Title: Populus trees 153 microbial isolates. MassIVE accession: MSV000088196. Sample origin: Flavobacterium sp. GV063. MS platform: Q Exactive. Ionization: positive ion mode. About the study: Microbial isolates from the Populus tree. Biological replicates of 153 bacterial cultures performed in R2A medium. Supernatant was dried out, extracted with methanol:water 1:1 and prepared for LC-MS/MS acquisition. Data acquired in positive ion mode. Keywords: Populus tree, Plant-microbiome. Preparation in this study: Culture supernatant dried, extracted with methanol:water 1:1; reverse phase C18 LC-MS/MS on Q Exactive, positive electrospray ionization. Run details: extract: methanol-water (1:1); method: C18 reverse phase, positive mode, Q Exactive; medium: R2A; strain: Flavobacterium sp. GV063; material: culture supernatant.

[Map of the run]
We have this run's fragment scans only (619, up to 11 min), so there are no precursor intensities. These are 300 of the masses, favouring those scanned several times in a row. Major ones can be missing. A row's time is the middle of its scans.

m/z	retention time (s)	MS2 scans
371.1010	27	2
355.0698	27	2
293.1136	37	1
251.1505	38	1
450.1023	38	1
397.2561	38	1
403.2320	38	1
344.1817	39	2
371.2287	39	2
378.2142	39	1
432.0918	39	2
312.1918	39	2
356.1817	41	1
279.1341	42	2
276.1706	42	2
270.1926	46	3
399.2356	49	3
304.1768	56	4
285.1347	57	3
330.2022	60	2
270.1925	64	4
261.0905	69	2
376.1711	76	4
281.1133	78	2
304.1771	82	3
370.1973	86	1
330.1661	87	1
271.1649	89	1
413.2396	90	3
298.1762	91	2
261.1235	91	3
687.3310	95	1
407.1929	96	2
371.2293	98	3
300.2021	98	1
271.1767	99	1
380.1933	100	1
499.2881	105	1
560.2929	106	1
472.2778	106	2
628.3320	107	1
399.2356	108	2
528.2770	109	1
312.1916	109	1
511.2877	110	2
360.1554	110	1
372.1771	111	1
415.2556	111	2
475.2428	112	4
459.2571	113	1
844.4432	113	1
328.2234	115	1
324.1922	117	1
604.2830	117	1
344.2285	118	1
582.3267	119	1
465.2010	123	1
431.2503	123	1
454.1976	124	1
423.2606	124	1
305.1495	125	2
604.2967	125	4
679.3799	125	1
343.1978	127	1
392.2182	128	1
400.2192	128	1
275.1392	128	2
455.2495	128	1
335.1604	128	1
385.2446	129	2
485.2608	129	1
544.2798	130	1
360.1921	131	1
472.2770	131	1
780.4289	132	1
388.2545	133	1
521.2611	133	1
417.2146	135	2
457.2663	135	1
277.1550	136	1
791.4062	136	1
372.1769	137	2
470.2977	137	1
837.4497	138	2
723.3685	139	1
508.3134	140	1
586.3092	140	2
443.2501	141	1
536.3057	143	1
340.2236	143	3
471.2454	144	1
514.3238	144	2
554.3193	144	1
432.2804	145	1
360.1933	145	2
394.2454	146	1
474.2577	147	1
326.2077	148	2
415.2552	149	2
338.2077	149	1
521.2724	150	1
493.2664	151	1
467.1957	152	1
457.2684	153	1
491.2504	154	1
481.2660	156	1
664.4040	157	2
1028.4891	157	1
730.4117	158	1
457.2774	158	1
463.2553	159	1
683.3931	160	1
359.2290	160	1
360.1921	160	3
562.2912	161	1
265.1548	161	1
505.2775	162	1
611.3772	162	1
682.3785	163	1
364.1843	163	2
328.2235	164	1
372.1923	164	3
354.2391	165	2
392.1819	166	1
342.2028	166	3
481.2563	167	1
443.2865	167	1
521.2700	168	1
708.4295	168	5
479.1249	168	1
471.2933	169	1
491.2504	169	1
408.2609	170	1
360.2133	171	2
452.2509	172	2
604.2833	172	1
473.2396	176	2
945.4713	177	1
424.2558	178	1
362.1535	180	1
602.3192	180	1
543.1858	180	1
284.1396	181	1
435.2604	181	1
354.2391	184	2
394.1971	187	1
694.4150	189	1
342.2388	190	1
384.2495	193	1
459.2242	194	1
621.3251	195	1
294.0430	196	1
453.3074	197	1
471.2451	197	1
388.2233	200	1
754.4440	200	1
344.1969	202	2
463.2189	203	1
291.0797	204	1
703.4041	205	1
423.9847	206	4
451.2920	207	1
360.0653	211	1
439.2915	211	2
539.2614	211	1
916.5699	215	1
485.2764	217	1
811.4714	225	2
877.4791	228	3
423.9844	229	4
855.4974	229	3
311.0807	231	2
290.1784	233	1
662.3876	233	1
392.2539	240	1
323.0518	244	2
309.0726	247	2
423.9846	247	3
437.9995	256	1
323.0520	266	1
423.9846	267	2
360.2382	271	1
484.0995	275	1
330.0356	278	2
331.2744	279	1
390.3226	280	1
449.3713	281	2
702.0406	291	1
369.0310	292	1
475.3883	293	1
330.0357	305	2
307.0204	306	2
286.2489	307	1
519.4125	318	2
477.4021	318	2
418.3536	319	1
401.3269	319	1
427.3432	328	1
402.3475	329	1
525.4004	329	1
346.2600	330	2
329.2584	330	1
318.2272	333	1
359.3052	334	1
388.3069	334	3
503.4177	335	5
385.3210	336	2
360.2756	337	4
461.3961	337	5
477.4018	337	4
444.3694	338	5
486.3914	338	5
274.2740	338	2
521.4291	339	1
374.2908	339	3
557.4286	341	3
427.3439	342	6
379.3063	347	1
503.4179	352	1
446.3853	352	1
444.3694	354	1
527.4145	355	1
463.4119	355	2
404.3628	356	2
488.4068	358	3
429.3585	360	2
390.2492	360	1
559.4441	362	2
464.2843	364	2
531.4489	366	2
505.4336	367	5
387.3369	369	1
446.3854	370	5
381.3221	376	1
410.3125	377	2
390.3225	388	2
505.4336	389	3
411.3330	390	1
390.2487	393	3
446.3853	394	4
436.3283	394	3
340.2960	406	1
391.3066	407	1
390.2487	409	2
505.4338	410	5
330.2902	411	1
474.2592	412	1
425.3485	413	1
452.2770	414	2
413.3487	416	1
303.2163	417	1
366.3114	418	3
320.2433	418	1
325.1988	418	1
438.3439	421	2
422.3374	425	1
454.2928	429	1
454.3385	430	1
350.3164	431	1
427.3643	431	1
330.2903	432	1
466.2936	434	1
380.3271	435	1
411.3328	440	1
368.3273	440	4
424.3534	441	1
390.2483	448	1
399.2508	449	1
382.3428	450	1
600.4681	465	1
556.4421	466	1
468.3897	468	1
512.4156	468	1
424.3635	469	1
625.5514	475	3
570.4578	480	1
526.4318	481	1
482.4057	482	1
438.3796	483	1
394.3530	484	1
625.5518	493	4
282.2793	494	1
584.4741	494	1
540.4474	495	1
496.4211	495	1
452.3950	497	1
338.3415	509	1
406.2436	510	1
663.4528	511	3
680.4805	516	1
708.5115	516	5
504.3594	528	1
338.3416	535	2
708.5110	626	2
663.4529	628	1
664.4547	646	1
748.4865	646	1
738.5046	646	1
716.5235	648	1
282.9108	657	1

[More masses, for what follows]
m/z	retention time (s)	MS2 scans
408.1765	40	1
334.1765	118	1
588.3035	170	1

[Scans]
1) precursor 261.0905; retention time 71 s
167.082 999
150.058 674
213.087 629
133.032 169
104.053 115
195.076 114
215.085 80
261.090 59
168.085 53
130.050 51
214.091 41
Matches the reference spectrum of PyroGlu-Met. Formula C10H16N2O4S, ion [M+H]+, structure CSCCC(NC(=O)C1CCC(=O)N1)C(=O)O. Compound class: Organic acids and derivatives / Carboxylic acids and derivatives.
Peak formulas, by exact mass:
- m/z 261.090 C10H17N2O4S+ (precursor)
- m/z 215.085 C9H15N2O2S+ (loss of CH2O2)
- m/z 213.087 C9H13N2O4+ (loss of CH4S)
- m/z 195.076 C9H11N2O3+
- m/z 167.082 C8H11N2O2+ (loss of C2H6O2S)
- m/z 150.058 C5H12NO2S+
- m/z 133.032 C5H9O2S+
- m/z 130.050 C5H8NO3+
- m/z 104.053 C4H10NS+

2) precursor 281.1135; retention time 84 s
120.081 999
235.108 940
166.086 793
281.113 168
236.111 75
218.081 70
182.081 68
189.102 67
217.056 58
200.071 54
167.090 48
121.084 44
C13H16N2O5, [M+H]+: Asp-Phe or an isomer (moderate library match). NC(CC(=O)O)C(=O)NC(Cc1ccccc1)C(=O)O. Belongs to Carboxylic acids and derivatives.
Peak formulas, by exact mass:
- m/z 281.113 C13H17N2O5+ (precursor)
- m/z 235.108 C12H15N2O3+ (loss of CH2O2)
- m/z 200.071 C12H10NO2+
- m/z 166.086 C9H12NO2+
- m/z 120.081 C8H10N+

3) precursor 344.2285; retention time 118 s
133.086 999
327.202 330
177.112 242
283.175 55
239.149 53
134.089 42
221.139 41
Likely heptaethylene glycol, OCCOCCOCCOCCOCCOCCOCCO (C14H30O8, [M+NH4]+). (p = 0.80). Class: Organooxygen compounds.
Ranked candidates for C14H30O8 [M+NH4]+:
- heptaethylene glycol, OCCOCCOCCOCCOCCOCCOCCO 80%
- not listed 20%
Peak formulas, by exact mass:
- m/z 327.202 C14H31O8+ (loss of NH3)
- m/z 283.175 C12H27O7+ (loss of C2H7NO)
- m/z 239.149 C10H23O6+
- m/z 177.112 C8H17O4+
- m/z 133.086 C6H13O3+

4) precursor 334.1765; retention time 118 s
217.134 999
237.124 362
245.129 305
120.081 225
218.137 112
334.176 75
[M+H]+ of C17H23N3O4; a weak lead is Pro-Phe-Ala, CC(NC(=O)C(Cc1ccccc1)NC(=O)C1CCCN1)C(=O)O or something close to it. (p = 0.52). Class: Polypeptides.
Ranked candidates for C17H23N3O4 [M+H]+:
- Pro-Phe-Ala, CC(NC(=O)C(Cc1ccccc1)NC(=O)C1CCCN1)C(=O)O 39%
- not listed 61%
Peak formulas, by exact mass:
- m/z 334.176 C17H24N3O4+ (precursor)
- m/z 245.129 C14H17N2O2+ (loss of C3H7NO2)
- m/z 237.124 C12H17N2O3+ (loss of C5H7NO)
- m/z 217.134 C13H17N2O+
- m/z 120.081 C8H10N+

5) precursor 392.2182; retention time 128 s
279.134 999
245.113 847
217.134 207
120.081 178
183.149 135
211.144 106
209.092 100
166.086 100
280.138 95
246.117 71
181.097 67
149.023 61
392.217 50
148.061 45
[M+H]+ of C20H29N3O5; a weak lead is Ile-Pro-Tyr, CCC(C)C(N)C(=O)N1CCCC1C(=O)NC(Cc1ccc(O)cc1)C(=O)O or something close to it. (p = 0.52). Class: Carboxylic acids and derivatives.
Ranked candidates for C20H29N3O5 [M+H]+:
- Ile-Pro-Tyr, CCC(C)C(N)C(=O)N1CCCC1C(=O)NC(Cc1ccc(O)cc1)C(=O)O 15%
- Leu-Pro-Tyr, CC(C)CC(N)C(=O)N1CCCC1C(=O)NC(Cc1ccc(O)cc1)C(=O)O 11%
- not listed 74%
Peak formulas, by exact mass:
- m/z 392.217 C20H30N3O5+ (precursor)
- m/z 279.134 C14H19N2O4+
- m/z 245.113 C10H17N2O5+
- m/z 217.134 C13H17N2O+
- m/z 211.144 C11H19N2O2+
- m/z 209.092 C10H13N2O3+
- m/z 183.149 C10H19N2O+
- m/z 181.097 C9H13N2O2+
- m/z 166.086 C9H12NO2+
- m/z 149.023 C8H5O3+
- m/z 148.061 C5H10NO4+
- m/z 120.081 C8H10N+

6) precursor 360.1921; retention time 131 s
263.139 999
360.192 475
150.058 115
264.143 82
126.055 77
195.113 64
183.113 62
[M+H]+ of C19H25N3O4; a weak lead is Pro-Pro-Phe, O=C(O)C(Cc1ccccc1)NC(=O)C1CCCN1C(=O)C1CCCN1 or something close to it. (p = 0.52). Class: Polypeptides.
Peak formulas, by exact mass:
- m/z 360.192 C19H26N3O4+ (precursor)
- m/z 263.139 C14H19N2O3+ (loss of C5H7NO)
- m/z 195.113 C10H15N2O2+
- m/z 183.113 C9H15N2O2+
- m/z 126.055 C6H8NO2+

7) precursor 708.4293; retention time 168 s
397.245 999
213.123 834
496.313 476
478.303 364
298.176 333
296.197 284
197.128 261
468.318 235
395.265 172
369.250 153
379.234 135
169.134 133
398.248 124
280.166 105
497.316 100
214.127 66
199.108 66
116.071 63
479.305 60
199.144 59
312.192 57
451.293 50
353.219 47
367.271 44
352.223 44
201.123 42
Likely CC(C)C(NC(=O)C(NC(=O)C1CCCN1C(=O)C(N)C(C)O)C(C)C)C(=O)NC(C(=O)N1CCCC1C(=O)N1CCCC1C(=O)O)C(C)C or a close isomer (C34H57N7O9, [M+H]+). (p = 0.80). Class: Polypeptides.
Peak formulas, by exact mass:
- m/z 496.313 C24H42N5O6+
- m/z 451.293 C23H39N4O5+
- m/z 312.192 C15H26N3O4+
- m/z 298.176 C14H24N3O4+
- m/z 296.197 C15H26N3O3+
- m/z 280.166 C14H22N3O3+
- m/z 213.123 C10H17N2O3+
- m/z 201.123 C9H17N2O3+
- m/z 199.144 C10H19N2O2+
- m/z 199.108 C9H15N2O3+
- m/z 197.128 C10H17N2O2+
- m/z 169.134 C9H17N2O+
- m/z 116.071 C5H10NO2+

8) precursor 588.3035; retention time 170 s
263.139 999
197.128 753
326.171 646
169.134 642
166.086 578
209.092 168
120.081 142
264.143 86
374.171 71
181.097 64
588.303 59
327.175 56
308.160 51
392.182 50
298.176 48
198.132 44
Likely CC(C)C(NC(=O)C1CCCN1)C(=O)NC(CCC(=O)O)C(=O)N1CCCC1C(=O)NC(Cc1ccccc1)C(=O)O or a close isomer (C29H41N5O8, [M+H]+). (p = 0.80). Class: Polypeptides.
Peak formulas, by exact mass:
- m/z 588.303 C29H42N5O8+ (precursor)
- m/z 392.182 C19H26N3O6+
- m/z 374.171 C19H24N3O5+
- m/z 326.171 C15H24N3O5+
- m/z 308.160 C15H22N3O4+
- m/z 298.176 C14H24N3O4+
- m/z 263.139 C14H19N2O3+
- m/z 209.092 C10H13N2O3+
- m/z 197.128 C10H17N2O2+
- m/z 181.097 C9H13N2O2+
- m/z 169.134 C9H17N2O+
- m/z 166.086 C9H12NO2+
- m/z 120.081 C8H10N+

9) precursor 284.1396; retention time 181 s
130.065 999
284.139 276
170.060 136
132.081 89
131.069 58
Neutral formula C16H17N3O2 ([M+H]+); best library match cyclo(L-Trp-L-Pro), SMILES O=C1NC(Cc2c[nH]c3ccccc23)C(=O)N2CCCC12. Belongs to Organic acids and derivatives > Carboxylic acids and derivatives.
Peak formulas, by exact mass:
- m/z 284.139 C16H18N3O2+ (precursor)
- m/z 170.060 C11H8NO+
- m/z 132.081 C9H10N+
- m/z 130.065 C9H8N+ indolylmethyl (quinolinium)

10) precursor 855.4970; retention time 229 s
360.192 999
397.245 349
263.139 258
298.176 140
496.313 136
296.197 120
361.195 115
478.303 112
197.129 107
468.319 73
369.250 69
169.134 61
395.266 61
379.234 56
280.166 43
[M+H]+ of C43H66N8O10; a weak lead is CC(C)C(NC(=O)C(NC(=O)C1CCCN1C(=O)C(N)C(C)O)C(C)C)C(=O)NC(C(=O)N1CCCC1C(=O)N1CCCC1C(=O)NC(Cc1ccccc1)C(=O)O)C(C)C or something close to it. (p = 0.63). Class: Polypeptides.
Peak formulas, by exact mass:
- m/z 298.176 C14H24N3O4+
- m/z 296.197 C15H26N3O3+
- m/z 280.166 C14H22N3O3+
- m/z 263.139 C14H19N2O3+
- m/z 197.129 C10H17N2O2+
- m/z 169.134 C9H17N2O+

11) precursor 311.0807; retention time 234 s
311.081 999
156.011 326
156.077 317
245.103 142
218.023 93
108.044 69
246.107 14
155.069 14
Level 2: Sulfadimethoxine | C12H14N4O4S | [M+H]+ | COc1cc(NS(=O)(=O)c2ccc(N)cc2)nc(OC)n1. Compound class: Benzenoids / Benzene and substituted derivatives.
Peak formulas, by exact mass:
- m/z 311.081 C12H15N4O4S+ (precursor)
- m/z 245.103 C12H13N4O2+ (loss of H2O2S)
- m/z 218.023 C6H8N3O4S+ (loss of C6H7N)
- m/z 156.077 C6H10N3O2+
- m/z 156.011 C6H6NO2S+
- m/z 108.044 C6H6NO+

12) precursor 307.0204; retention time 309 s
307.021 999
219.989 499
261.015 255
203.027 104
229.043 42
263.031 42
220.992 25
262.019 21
[M+H]+ of C13H10N2O3S2; best candidate, uncertain: O=C(O)C1CSC(c2csc(-c3ccccc3O)n2)=N1. (p = 0.54). Class: Carboxylic acids and derivatives.
Ranked candidates for C13H10N2O3S2 [M+H]+:
- O=C(O)C1CSC(c2csc(-c3ccccc3O)n2)=N1 54%
- C=COc1ccc2nc(C3=NC(C(=O)O)CS3)sc2c1 6%
- O=C(O)C1CSC(C=Cc2nc3ccc(O)cc3s2)=N1 3%
- not listed 37%
Peak formulas, by exact mass:
- m/z 307.021 C13H11N2O3S2+ (precursor)
- m/z 263.031 C12H11N2OS2+ (loss of CO2)
- m/z 261.015 C12H9N2OS2+ (loss of CH2O2)
- m/z 229.043 C12H9N2OS+ (loss of CH2O2S)
- m/z 219.989 C10H6NOS2+ (loss of C3H5NO2)
- m/z 203.027 C10H7N2OS+

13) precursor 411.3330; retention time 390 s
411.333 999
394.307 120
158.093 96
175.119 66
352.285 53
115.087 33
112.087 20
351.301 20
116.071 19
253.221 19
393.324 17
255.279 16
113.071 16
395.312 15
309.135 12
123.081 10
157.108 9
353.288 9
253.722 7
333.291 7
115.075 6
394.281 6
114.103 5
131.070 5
A weak lead: FA 16:1 amide of arginine, C22H42N4O3, [M+H]+. (p = 0.64).
Peak formulas, by exact mass:
- m/z 411.333 C22H43N4O3+ (precursor)
- m/z 394.307 C22H40N3O3+ (loss of NH3)
- m/z 393.324 C22H41N4O2+ (loss of H2O)
- m/z 352.285 C21H38NO3+ (loss of CH5N3)
- m/z 351.301 C21H39N2O2+ (loss of CH4N2O)
- m/z 333.291 C21H37N2O+ (loss of CH6N2O2)
- m/z 255.279 C16H35N2+
- m/z 175.119 C6H15N4O2+
- m/z 158.093 C6H12N3O2+
- m/z 157.108 C6H13N4O+
- m/z 131.070 C6H11O3+
- m/z 123.081 C8H11O+
- m/z 116.071 C5H10NO2+
- m/z 115.087 C5H11N2O+
- m/z 115.075 C6H11O2+
- m/z 114.103 C5H12N3+
- m/z 113.071 C5H9N2O+
- m/z 112.087 C5H10N3+

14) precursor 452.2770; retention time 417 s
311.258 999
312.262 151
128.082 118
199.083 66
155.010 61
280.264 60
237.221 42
Level 3: LPE 16:1 | C21H42NO7P | [M+H]+. Double-bond position and branching are not determined.
Peak formulas, by exact mass:
- m/z 311.258 C19H35O3+
- m/z 280.264 C18H34NO+
- m/z 237.221 C16H29O+
- m/z 155.010 C3H8O5P+

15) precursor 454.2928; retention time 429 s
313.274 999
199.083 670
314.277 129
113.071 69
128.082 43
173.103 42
Level 3: LPE 16:0 | C21H44NO7P | [M+H]+.
Peak formulas, by exact mass:
- m/z 313.274 C19H37O3+

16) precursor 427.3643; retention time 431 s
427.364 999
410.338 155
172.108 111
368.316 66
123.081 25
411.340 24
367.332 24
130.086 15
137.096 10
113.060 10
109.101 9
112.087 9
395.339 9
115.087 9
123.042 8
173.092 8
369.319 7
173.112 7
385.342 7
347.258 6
Likely CCCCCCCCCCCCCCCC(=O)NC(CCCN=C(N)N)C(=O)OC or a close isomer (C23H46N4O3, [M+H]+). (p = 0.73). Class: Carboxylic acids and derivatives.
Peak formulas, by exact mass:
- m/z 427.364 C23H47N4O3+ (precursor)
- m/z 410.338 C23H44N3O3+ (loss of NH3)
- m/z 395.339 C22H43N4O2+ (loss of CH4O)
- m/z 385.342 C22H45N2O3+ (loss of CH2N2)
- m/z 368.316 C22H42NO3+ (loss of CH5N3)
- m/z 367.332 C22H43N2O2+ (loss of CH4N2O)
- m/z 173.092 C7H13N2O3+
- m/z 172.108 C7H14N3O2+
- m/z 137.096 C9H13O+
- m/z 130.086 C6H12NO2+
- m/z 123.081 C8H11O+
- m/z 115.087 C5H11N2O+
- m/z 113.060 C6H9O2+
- m/z 112.087 C5H10N3+
- m/z 109.101 C8H13+

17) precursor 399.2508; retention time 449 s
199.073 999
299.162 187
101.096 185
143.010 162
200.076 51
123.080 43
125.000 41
Formula C18H39O7P, ion [M+H]+. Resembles Tri(butoxyethyl)phosphate (CCCCOCCOP(=O)(OCCOCCCC)OCCOCCCC) but not peak for peak; possibly an isomer. (Organic phosphoric acids and derivatives).
Peak formulas, by exact mass:
- m/z 299.162 C12H28O6P+
- m/z 199.073 C6H16O5P+
- m/z 143.010 C2H8O5P+
- m/z 125.000 C2H6O4P+

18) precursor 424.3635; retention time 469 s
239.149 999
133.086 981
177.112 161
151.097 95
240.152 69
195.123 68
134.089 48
Likely Laureth-5, CCCCCCCCCCCCOCCOCCOCCOCCOCCO or a close isomer (C22H46O6, [M+NH4]+). (p = 0.79). Class: Organooxygen compounds.
Ranked candidates for C22H46O6 [M+NH4]+:
- Laureth-5, CCCCCCCCCCCCOCCOCCOCCOCCOCCO 44%
- CCCCCCCCCCC(C)OCCOCCOCCOCCOCCO 17%
- CCCCCCCCCC(CC)OCCOCCOCCOCCOCCO 4%
- CCCCCCCC(CCCC)OCCOCCOCCOCCOCCO 3%
- not listed 32%
Peak formulas, by exact mass:
- m/z 239.149 C10H23O6+
- m/z 195.123 C8H19O5+
- m/z 151.097 C6H15O4+

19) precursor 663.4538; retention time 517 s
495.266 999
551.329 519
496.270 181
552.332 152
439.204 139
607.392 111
Likely Tris(2,4-di-tert-butylphenyl)phosphate, CC(C)(C)c1ccc(OP(=O)(Oc2ccc(C(C)(C)C)cc2C(C)(C)C)Oc2ccc(C(C)(C)C)cc2C(C)(C)C)c(C(C)(C)C)c1 (C42H63O4P, [M+H]+). (p = 0.84). Class: Organic phosphoric acids and derivatives.
Ranked candidates for C42H63O4P [M+H]+:
- Tris(2,4-di-tert-butylphenyl)phosphate, CC(C)(C)c1ccc(OP(=O)(Oc2ccc(C(C)(C)C)cc2C(C)(C)C)Oc2ccc(C(C)(C)C)cc2C(C)(C)C)c(C(C)(C)C)c1 84%
- not listed 16%
Peak formulas, by exact mass:
- m/z 607.392 C38H56O4P+ (loss of C4H8)
- m/z 551.329 C34H48O4P+
- m/z 495.266 C30H40O4P+
- m/z 439.204 C26H32O4P+

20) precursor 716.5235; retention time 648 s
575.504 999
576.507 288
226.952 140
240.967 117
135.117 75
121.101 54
Level 3: PE 34:2 | C39H74NO8P | [M+H]+.
Peak formulas, by exact mass:
- m/z 575.504 C37H67O4+
- m/z 135.117 C10H15+
- m/z 121.101 C9H13+

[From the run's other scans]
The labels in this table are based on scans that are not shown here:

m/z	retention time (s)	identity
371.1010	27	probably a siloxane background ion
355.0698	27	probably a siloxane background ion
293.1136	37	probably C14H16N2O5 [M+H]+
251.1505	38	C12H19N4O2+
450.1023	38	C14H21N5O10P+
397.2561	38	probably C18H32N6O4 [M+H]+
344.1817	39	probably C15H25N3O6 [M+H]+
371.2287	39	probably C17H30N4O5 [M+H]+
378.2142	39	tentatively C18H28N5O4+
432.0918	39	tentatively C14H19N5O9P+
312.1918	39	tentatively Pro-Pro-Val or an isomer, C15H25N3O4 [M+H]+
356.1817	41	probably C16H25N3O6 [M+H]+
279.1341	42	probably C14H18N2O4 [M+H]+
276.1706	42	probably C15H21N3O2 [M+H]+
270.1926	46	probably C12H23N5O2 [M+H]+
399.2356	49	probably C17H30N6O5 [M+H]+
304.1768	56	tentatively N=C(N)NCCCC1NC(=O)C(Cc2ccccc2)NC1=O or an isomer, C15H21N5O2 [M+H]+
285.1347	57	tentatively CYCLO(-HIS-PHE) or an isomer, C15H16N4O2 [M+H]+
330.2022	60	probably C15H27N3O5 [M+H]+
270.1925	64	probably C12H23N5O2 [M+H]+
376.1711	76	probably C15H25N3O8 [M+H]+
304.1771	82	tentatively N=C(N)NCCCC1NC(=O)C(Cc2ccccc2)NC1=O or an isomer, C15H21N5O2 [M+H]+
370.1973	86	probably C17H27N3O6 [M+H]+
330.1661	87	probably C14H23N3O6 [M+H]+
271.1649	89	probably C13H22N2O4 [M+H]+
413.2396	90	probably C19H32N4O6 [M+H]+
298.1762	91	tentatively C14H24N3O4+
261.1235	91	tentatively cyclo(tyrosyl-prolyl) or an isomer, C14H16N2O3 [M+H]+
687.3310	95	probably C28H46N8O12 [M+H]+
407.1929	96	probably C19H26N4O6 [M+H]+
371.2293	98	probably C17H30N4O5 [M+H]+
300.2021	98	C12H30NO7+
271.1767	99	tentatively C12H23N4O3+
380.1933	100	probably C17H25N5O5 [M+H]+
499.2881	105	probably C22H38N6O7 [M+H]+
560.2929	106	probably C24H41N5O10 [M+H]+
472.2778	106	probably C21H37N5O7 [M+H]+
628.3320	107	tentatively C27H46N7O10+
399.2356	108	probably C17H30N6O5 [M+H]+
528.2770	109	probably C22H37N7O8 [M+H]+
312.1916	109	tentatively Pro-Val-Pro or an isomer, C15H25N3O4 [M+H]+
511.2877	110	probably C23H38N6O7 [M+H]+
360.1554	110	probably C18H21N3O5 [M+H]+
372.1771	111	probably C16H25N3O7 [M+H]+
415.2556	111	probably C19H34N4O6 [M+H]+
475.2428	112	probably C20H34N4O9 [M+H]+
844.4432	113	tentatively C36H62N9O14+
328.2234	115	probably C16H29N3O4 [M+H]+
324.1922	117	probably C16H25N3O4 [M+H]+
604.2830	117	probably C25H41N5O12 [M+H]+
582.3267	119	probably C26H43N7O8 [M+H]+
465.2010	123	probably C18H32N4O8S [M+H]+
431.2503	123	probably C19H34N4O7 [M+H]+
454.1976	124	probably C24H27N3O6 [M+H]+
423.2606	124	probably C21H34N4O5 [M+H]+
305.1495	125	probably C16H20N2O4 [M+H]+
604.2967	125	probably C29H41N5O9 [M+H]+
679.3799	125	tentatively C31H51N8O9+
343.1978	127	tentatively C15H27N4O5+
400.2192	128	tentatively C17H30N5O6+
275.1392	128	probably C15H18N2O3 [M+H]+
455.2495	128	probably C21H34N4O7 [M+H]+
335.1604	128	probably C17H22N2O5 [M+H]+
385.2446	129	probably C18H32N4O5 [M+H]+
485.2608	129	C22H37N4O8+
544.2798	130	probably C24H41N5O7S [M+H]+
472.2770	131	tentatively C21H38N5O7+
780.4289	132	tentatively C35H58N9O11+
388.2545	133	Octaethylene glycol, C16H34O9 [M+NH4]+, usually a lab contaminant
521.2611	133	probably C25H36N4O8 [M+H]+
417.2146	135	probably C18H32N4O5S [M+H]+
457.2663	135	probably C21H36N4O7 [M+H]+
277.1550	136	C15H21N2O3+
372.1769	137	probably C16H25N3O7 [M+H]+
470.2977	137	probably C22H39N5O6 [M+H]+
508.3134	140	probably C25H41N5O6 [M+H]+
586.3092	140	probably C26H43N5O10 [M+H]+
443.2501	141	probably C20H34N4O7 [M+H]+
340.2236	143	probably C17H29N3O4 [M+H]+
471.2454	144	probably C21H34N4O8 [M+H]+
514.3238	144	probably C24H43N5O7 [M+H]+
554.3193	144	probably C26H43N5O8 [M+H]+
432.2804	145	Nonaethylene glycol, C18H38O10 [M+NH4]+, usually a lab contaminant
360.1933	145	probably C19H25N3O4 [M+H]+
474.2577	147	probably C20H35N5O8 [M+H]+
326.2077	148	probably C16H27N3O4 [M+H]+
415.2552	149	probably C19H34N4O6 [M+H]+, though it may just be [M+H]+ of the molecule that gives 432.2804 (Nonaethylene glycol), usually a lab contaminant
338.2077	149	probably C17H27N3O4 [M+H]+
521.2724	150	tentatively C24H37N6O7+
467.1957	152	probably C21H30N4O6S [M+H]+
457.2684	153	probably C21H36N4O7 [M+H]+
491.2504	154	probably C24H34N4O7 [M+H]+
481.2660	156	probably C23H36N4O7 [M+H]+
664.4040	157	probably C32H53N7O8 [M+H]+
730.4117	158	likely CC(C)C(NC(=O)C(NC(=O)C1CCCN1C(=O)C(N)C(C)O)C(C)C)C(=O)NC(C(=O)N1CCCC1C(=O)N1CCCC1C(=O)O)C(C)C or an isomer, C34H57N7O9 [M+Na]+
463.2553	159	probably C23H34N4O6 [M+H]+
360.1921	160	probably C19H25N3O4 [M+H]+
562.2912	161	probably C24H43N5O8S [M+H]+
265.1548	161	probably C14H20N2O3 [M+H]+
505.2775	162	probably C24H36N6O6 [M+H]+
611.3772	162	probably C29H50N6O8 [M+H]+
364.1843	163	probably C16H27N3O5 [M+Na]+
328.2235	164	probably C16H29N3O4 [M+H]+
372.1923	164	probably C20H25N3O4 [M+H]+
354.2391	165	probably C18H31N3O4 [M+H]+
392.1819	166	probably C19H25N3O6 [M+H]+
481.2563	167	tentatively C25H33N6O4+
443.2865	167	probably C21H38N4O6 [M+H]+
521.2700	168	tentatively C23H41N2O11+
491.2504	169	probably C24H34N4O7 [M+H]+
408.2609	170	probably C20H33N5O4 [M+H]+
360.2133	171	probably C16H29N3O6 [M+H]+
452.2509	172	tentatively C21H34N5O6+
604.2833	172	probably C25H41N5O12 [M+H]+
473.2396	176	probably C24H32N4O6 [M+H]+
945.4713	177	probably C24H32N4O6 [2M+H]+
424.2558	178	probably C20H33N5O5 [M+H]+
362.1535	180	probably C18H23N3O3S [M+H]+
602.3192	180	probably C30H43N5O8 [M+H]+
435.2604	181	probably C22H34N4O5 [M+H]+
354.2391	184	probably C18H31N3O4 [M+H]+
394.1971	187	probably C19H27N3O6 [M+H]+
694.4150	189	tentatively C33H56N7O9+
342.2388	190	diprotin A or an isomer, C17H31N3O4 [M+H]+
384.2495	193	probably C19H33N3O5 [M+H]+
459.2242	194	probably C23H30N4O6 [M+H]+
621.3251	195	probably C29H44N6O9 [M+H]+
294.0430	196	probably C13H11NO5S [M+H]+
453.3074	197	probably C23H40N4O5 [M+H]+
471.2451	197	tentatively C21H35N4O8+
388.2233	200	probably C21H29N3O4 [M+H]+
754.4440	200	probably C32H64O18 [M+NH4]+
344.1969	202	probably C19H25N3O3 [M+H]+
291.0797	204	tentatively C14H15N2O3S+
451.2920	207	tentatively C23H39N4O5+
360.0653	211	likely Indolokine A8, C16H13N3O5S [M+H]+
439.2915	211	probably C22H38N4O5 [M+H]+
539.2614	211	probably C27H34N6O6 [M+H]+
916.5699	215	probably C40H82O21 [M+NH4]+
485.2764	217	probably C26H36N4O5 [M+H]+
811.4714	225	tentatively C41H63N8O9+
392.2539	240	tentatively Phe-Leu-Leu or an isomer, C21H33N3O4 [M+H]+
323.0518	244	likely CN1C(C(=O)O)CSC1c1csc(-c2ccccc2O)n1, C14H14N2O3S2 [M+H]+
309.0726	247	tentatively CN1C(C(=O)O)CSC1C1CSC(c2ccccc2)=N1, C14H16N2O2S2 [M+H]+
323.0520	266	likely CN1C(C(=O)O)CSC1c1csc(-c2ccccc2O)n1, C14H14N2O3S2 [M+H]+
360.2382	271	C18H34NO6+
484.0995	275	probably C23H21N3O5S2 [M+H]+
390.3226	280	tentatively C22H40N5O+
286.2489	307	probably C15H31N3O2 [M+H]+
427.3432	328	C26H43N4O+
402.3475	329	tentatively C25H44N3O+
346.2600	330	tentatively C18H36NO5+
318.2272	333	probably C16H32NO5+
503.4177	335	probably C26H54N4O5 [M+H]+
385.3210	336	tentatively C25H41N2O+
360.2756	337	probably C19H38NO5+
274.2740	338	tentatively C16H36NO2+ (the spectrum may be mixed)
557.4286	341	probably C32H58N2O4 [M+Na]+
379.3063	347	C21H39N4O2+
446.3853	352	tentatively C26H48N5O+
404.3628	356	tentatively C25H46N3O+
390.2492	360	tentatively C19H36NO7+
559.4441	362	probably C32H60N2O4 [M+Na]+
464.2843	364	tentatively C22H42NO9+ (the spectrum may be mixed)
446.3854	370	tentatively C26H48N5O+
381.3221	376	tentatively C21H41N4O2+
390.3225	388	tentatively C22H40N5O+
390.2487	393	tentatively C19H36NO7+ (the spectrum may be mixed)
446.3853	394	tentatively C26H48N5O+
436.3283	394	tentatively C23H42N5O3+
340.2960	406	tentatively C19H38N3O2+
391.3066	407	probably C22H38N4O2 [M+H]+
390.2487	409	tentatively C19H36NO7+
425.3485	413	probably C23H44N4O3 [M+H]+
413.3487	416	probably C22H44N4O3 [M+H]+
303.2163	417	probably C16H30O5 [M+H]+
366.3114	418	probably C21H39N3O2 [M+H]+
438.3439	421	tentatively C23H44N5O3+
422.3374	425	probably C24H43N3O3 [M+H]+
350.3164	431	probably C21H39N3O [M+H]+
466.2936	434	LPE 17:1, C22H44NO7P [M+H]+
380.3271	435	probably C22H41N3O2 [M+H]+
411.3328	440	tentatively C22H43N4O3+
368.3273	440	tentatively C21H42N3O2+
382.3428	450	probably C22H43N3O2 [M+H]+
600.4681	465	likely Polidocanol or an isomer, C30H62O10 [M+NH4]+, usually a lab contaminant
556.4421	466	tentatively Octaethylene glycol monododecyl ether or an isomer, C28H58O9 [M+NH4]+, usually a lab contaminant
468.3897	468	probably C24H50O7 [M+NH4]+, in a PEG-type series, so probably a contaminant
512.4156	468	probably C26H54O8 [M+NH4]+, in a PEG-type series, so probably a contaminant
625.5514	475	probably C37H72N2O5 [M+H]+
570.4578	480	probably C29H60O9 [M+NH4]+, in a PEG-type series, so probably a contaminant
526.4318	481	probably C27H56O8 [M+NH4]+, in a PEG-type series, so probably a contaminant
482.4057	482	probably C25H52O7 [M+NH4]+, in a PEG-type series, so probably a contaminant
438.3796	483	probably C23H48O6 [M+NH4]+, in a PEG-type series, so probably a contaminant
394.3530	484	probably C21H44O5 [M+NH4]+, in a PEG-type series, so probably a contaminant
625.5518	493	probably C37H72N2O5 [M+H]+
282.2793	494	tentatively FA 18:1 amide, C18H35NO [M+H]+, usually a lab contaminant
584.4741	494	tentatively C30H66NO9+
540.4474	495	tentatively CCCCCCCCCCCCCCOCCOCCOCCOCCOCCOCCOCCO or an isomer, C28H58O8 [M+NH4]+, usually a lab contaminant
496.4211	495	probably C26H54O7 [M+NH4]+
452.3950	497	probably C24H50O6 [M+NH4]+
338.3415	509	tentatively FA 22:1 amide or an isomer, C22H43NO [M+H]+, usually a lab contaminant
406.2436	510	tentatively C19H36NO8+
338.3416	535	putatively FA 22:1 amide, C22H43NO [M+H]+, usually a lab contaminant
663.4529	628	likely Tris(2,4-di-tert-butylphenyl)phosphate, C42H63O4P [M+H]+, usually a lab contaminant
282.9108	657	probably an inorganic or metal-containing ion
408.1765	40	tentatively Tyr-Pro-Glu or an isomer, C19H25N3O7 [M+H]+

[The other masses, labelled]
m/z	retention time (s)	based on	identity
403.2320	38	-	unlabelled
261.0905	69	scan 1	putatively PyroGlu-Met, C10H16N2O4S [M+H]+
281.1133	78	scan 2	tentatively Asp-Phe or an isomer, C13H16N2O5 [M+H]+
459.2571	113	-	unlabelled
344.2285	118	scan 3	likely heptaethylene glycol, C14H30O8 [M+NH4]+, usually a lab contaminant
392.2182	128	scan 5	tentatively Ile-Pro-Tyr or an isomer, C20H29N3O5 [M+H]+
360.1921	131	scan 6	tentatively Pro-Pro-Phe or an isomer, C19H25N3O4 [M+H]+
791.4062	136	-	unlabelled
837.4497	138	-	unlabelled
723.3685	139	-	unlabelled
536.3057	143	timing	probably [M+Na]+ of the molecule that gives 514.3238 (C24H43N5O7)
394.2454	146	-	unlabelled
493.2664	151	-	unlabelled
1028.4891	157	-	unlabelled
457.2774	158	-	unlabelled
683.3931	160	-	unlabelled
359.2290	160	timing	probably [M+NH4]+ of the molecule that gives 364.1843 (C16H27N3O5)
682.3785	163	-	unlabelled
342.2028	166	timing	probably [M+H]+ of the molecule that gives 364.1843 (C16H27N3O5)
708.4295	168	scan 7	likely CC(C)C(NC(=O)C(NC(=O)C1CCCN1C(=O)C(N)C(C)O)C(C)C)C(=O)NC(C(=O)N1CCCC1C(=O)N1CCCC1C(=O)O)C(C)C or an isomer, C34H57N7O9 [M+H]+
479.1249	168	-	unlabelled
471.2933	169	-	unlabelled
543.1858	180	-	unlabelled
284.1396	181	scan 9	putatively cyclo(L-Trp-L-Pro), C16H17N3O2 [M+H]+
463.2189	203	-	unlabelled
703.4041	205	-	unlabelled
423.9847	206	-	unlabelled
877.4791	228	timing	probably [M+Na]+ of the molecule that gives 855.4974 (C43H66N8O10)
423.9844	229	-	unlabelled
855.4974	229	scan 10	tentatively CC(C)C(NC(=O)C(NC(=O)C1CCCN1C(=O)C(N)C(C)O)C(C)C)C(=O)NC(C(=O)N1CCCC1C(=O)N1CCCC1C(=O)NC(Cc1ccccc1)C(=O)O)C(C)C or an isomer, C43H66N8O10 [M+H]+
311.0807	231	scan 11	putatively Sulfadimethoxine, C12H14N4O4S [M+H]+, often an added standard
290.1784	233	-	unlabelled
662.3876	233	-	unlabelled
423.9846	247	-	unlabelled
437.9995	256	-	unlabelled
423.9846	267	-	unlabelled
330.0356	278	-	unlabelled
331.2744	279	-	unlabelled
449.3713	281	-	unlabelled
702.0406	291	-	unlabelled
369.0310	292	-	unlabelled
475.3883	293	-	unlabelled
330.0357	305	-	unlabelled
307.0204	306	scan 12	tentatively O=C(O)C1CSC(c2csc(-c3ccccc3O)n2)=N1, C13H10N2O3S2 [M+H]+
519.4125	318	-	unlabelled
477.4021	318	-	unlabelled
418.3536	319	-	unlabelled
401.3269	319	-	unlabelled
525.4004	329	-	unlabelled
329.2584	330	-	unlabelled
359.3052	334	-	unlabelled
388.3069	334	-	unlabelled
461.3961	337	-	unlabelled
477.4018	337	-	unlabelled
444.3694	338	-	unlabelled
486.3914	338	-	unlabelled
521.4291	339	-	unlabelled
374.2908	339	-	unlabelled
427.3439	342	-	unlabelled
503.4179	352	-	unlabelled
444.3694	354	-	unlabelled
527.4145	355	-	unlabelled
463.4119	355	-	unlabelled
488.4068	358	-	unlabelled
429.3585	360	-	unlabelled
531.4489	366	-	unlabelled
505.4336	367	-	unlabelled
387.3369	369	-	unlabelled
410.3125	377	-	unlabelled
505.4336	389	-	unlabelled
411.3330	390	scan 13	tentatively FA 16:1 amide of arginine, C22H42N4O3 [M+H]+
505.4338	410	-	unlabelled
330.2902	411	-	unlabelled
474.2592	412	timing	probably [M+Na]+ of the molecule that gives 452.2770 (LPE 16:1)
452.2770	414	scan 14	LPE 16:1, C21H42NO7P [M+H]+
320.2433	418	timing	probably [M+NH4]+ of the molecule that gives 303.2163 (C16H30O5)
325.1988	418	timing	probably [M+Na]+ of the molecule that gives 303.2163 (C16H30O5)
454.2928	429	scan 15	LPE 16:0, C21H44NO7P [M+H]+
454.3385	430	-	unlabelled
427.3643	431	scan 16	likely CCCCCCCCCCCCCCCC(=O)NC(CCCN=C(N)N)C(=O)OC or an isomer, C23H46N4O3 [M+H]+
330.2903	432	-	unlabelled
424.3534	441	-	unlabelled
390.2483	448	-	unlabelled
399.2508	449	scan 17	tentatively Tri(butoxyethyl)phosphate or an isomer, C18H39O7P [M+H]+, usually a lab contaminant
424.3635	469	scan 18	likely Laureth-5 or an isomer, C22H46O6 [M+NH4]+, usually a lab contaminant
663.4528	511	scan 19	likely Tris(2,4-di-tert-butylphenyl)phosphate, C42H63O4P [M+H]+, usually a lab contaminant
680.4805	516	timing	probably [M+NH4]+ of the molecule that gives 663.4528 (likely Tris(2,4-di-tert-butylphenyl)phosphate), usually a lab contaminant
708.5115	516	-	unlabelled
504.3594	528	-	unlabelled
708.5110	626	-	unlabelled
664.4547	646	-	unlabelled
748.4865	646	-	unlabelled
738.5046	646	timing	probably [M+Na]+ of the molecule that gives 716.5235 (PE 34:2)
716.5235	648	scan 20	PE 34:2, C39H74NO8P [M+H]+
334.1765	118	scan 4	tentatively Pro-Phe-Ala or an isomer, C17H23N3O4 [M+H]+
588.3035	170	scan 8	likely CC(C)C(NC(=O)C1CCCN1)C(=O)NC(CCC(=O)O)C(=O)N1CCCC1C(=O)NC(Cc1ccccc1)C(=O)O or an isomer, C29H41N5O8 [M+H]+

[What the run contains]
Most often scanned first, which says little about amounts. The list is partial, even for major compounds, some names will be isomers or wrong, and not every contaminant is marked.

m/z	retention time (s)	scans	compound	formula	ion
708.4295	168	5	likely CC(C)C(NC(=O)C(NC(=O)C1CCCN1C(=O)C(N)C(C)O)C(C)C)C(=O)NC(C(=O)N1CCCC1C(=O)N1CCCC1C(=O)O)C(C)C or an isomer	C34H57N7O9	[M+H]+
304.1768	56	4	tentatively N=C(N)NCCCC1NC(=O)C(Cc2ccccc2)NC1=O or an isomer	C15H21N5O2	[M+H]+
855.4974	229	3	tentatively CC(C)C(NC(=O)C(NC(=O)C1CCCN1C(=O)C(N)C(C)O)C(C)C)C(=O)NC(C(=O)N1CCCC1C(=O)N1CCCC1C(=O)NC(Cc1ccccc1)C(=O)O)C(C)C or an isomer	C43H66N8O10	[M+H]+
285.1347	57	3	tentatively CYCLO(-HIS-PHE) or an isomer	C15H16N4O2	[M+H]+
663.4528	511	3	likely Tris(2,4-di-tert-butylphenyl)phosphate, usually a lab contaminant	C42H63O4P	[M+H]+
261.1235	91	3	tentatively cyclo(tyrosyl-prolyl) or an isomer	C14H16N2O3	[M+H]+
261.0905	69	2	putatively PyroGlu-Met	C10H16N2O4S	[M+H]+
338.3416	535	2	putatively FA 22:1 amide, usually a lab contaminant	C22H43NO	[M+H]+
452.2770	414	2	LPE 16:1	C21H42NO7P	[M+H]+
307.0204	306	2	tentatively O=C(O)C1CSC(c2csc(-c3ccccc3O)n2)=N1	C13H10N2O3S2	[M+H]+
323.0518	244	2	likely CN1C(C(=O)O)CSC1c1csc(-c2ccccc2O)n1	C14H14N2O3S2	[M+H]+
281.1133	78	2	tentatively Asp-Phe or an isomer	C13H16N2O5	[M+H]+
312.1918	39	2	tentatively Pro-Pro-Val or an isomer	C15H25N3O4	[M+H]+
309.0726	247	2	tentatively CN1C(C(=O)O)CSC1C1CSC(c2ccccc2)=N1	C14H16N2O2S2	[M+H]+
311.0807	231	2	putatively Sulfadimethoxine, often an added standard	C12H14N4O4S	[M+H]+
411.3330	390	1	tentatively FA 16:1 amide of arginine	C22H42N4O3	[M+H]+
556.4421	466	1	tentatively Octaethylene glycol monododecyl ether or an isomer, usually a lab contaminant	C28H58O9	[M+NH4]+
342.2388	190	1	diprotin A or an isomer	C17H31N3O4	[M+H]+
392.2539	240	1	tentatively Phe-Leu-Leu or an isomer	C21H33N3O4	[M+H]+
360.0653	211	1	likely Indolokine A8	C16H13N3O5S	[M+H]+
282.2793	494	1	tentatively FA 18:1 amide, usually a lab contaminant	C18H35NO	[M+H]+
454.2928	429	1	LPE 16:0	C21H44NO7P	[M+H]+
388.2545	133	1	Octaethylene glycol, usually a lab contaminant	C16H34O9	[M+NH4]+
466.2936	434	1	LPE 17:1	C22H44NO7P	[M+H]+
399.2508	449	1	tentatively Tri(butoxyethyl)phosphate or an isomer, usually a lab contaminant	C18H39O7P	[M+H]+
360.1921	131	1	tentatively Pro-Pro-Phe or an isomer	C19H25N3O4	[M+H]+
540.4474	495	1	tentatively CCCCCCCCCCCCCCOCCOCCOCCOCCOCCOCCOCCO or an isomer, usually a lab contaminant	C28H58O8	[M+NH4]+
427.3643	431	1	likely CCCCCCCCCCCCCCCC(=O)NC(CCCN=C(N)N)C(=O)OC or an isomer	C23H46N4O3	[M+H]+
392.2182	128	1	tentatively Ile-Pro-Tyr or an isomer	C20H29N3O5	[M+H]+
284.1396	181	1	putatively cyclo(L-Trp-L-Pro)	C16H17N3O2	[M+H]+
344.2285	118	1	likely heptaethylene glycol, usually a lab contaminant	C14H30O8	[M+NH4]+
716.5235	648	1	PE 34:2	C39H74NO8P	[M+H]+
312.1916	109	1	tentatively Pro-Val-Pro or an isomer	C15H25N3O4	[M+H]+
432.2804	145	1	Nonaethylene glycol, usually a lab contaminant	C18H38O10	[M+NH4]+
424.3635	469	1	likely Laureth-5 or an isomer, usually a lab contaminant	C22H46O6	[M+NH4]+
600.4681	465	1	likely Polidocanol or an isomer, usually a lab contaminant	C30H62O10	[M+NH4]+
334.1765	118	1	tentatively Pro-Phe-Ala or an isomer	C17H23N3O4	[M+H]+
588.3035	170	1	likely CC(C)C(NC(=O)C1CCCN1)C(=O)NC(CCC(=O)O)C(=O)N1CCCC1C(=O)NC(Cc1ccccc1)C(=O)O or an isomer	C29H41N5O8	[M+H]+
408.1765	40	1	tentatively Tyr-Pro-Glu or an isomer	C19H25N3O7	[M+H]+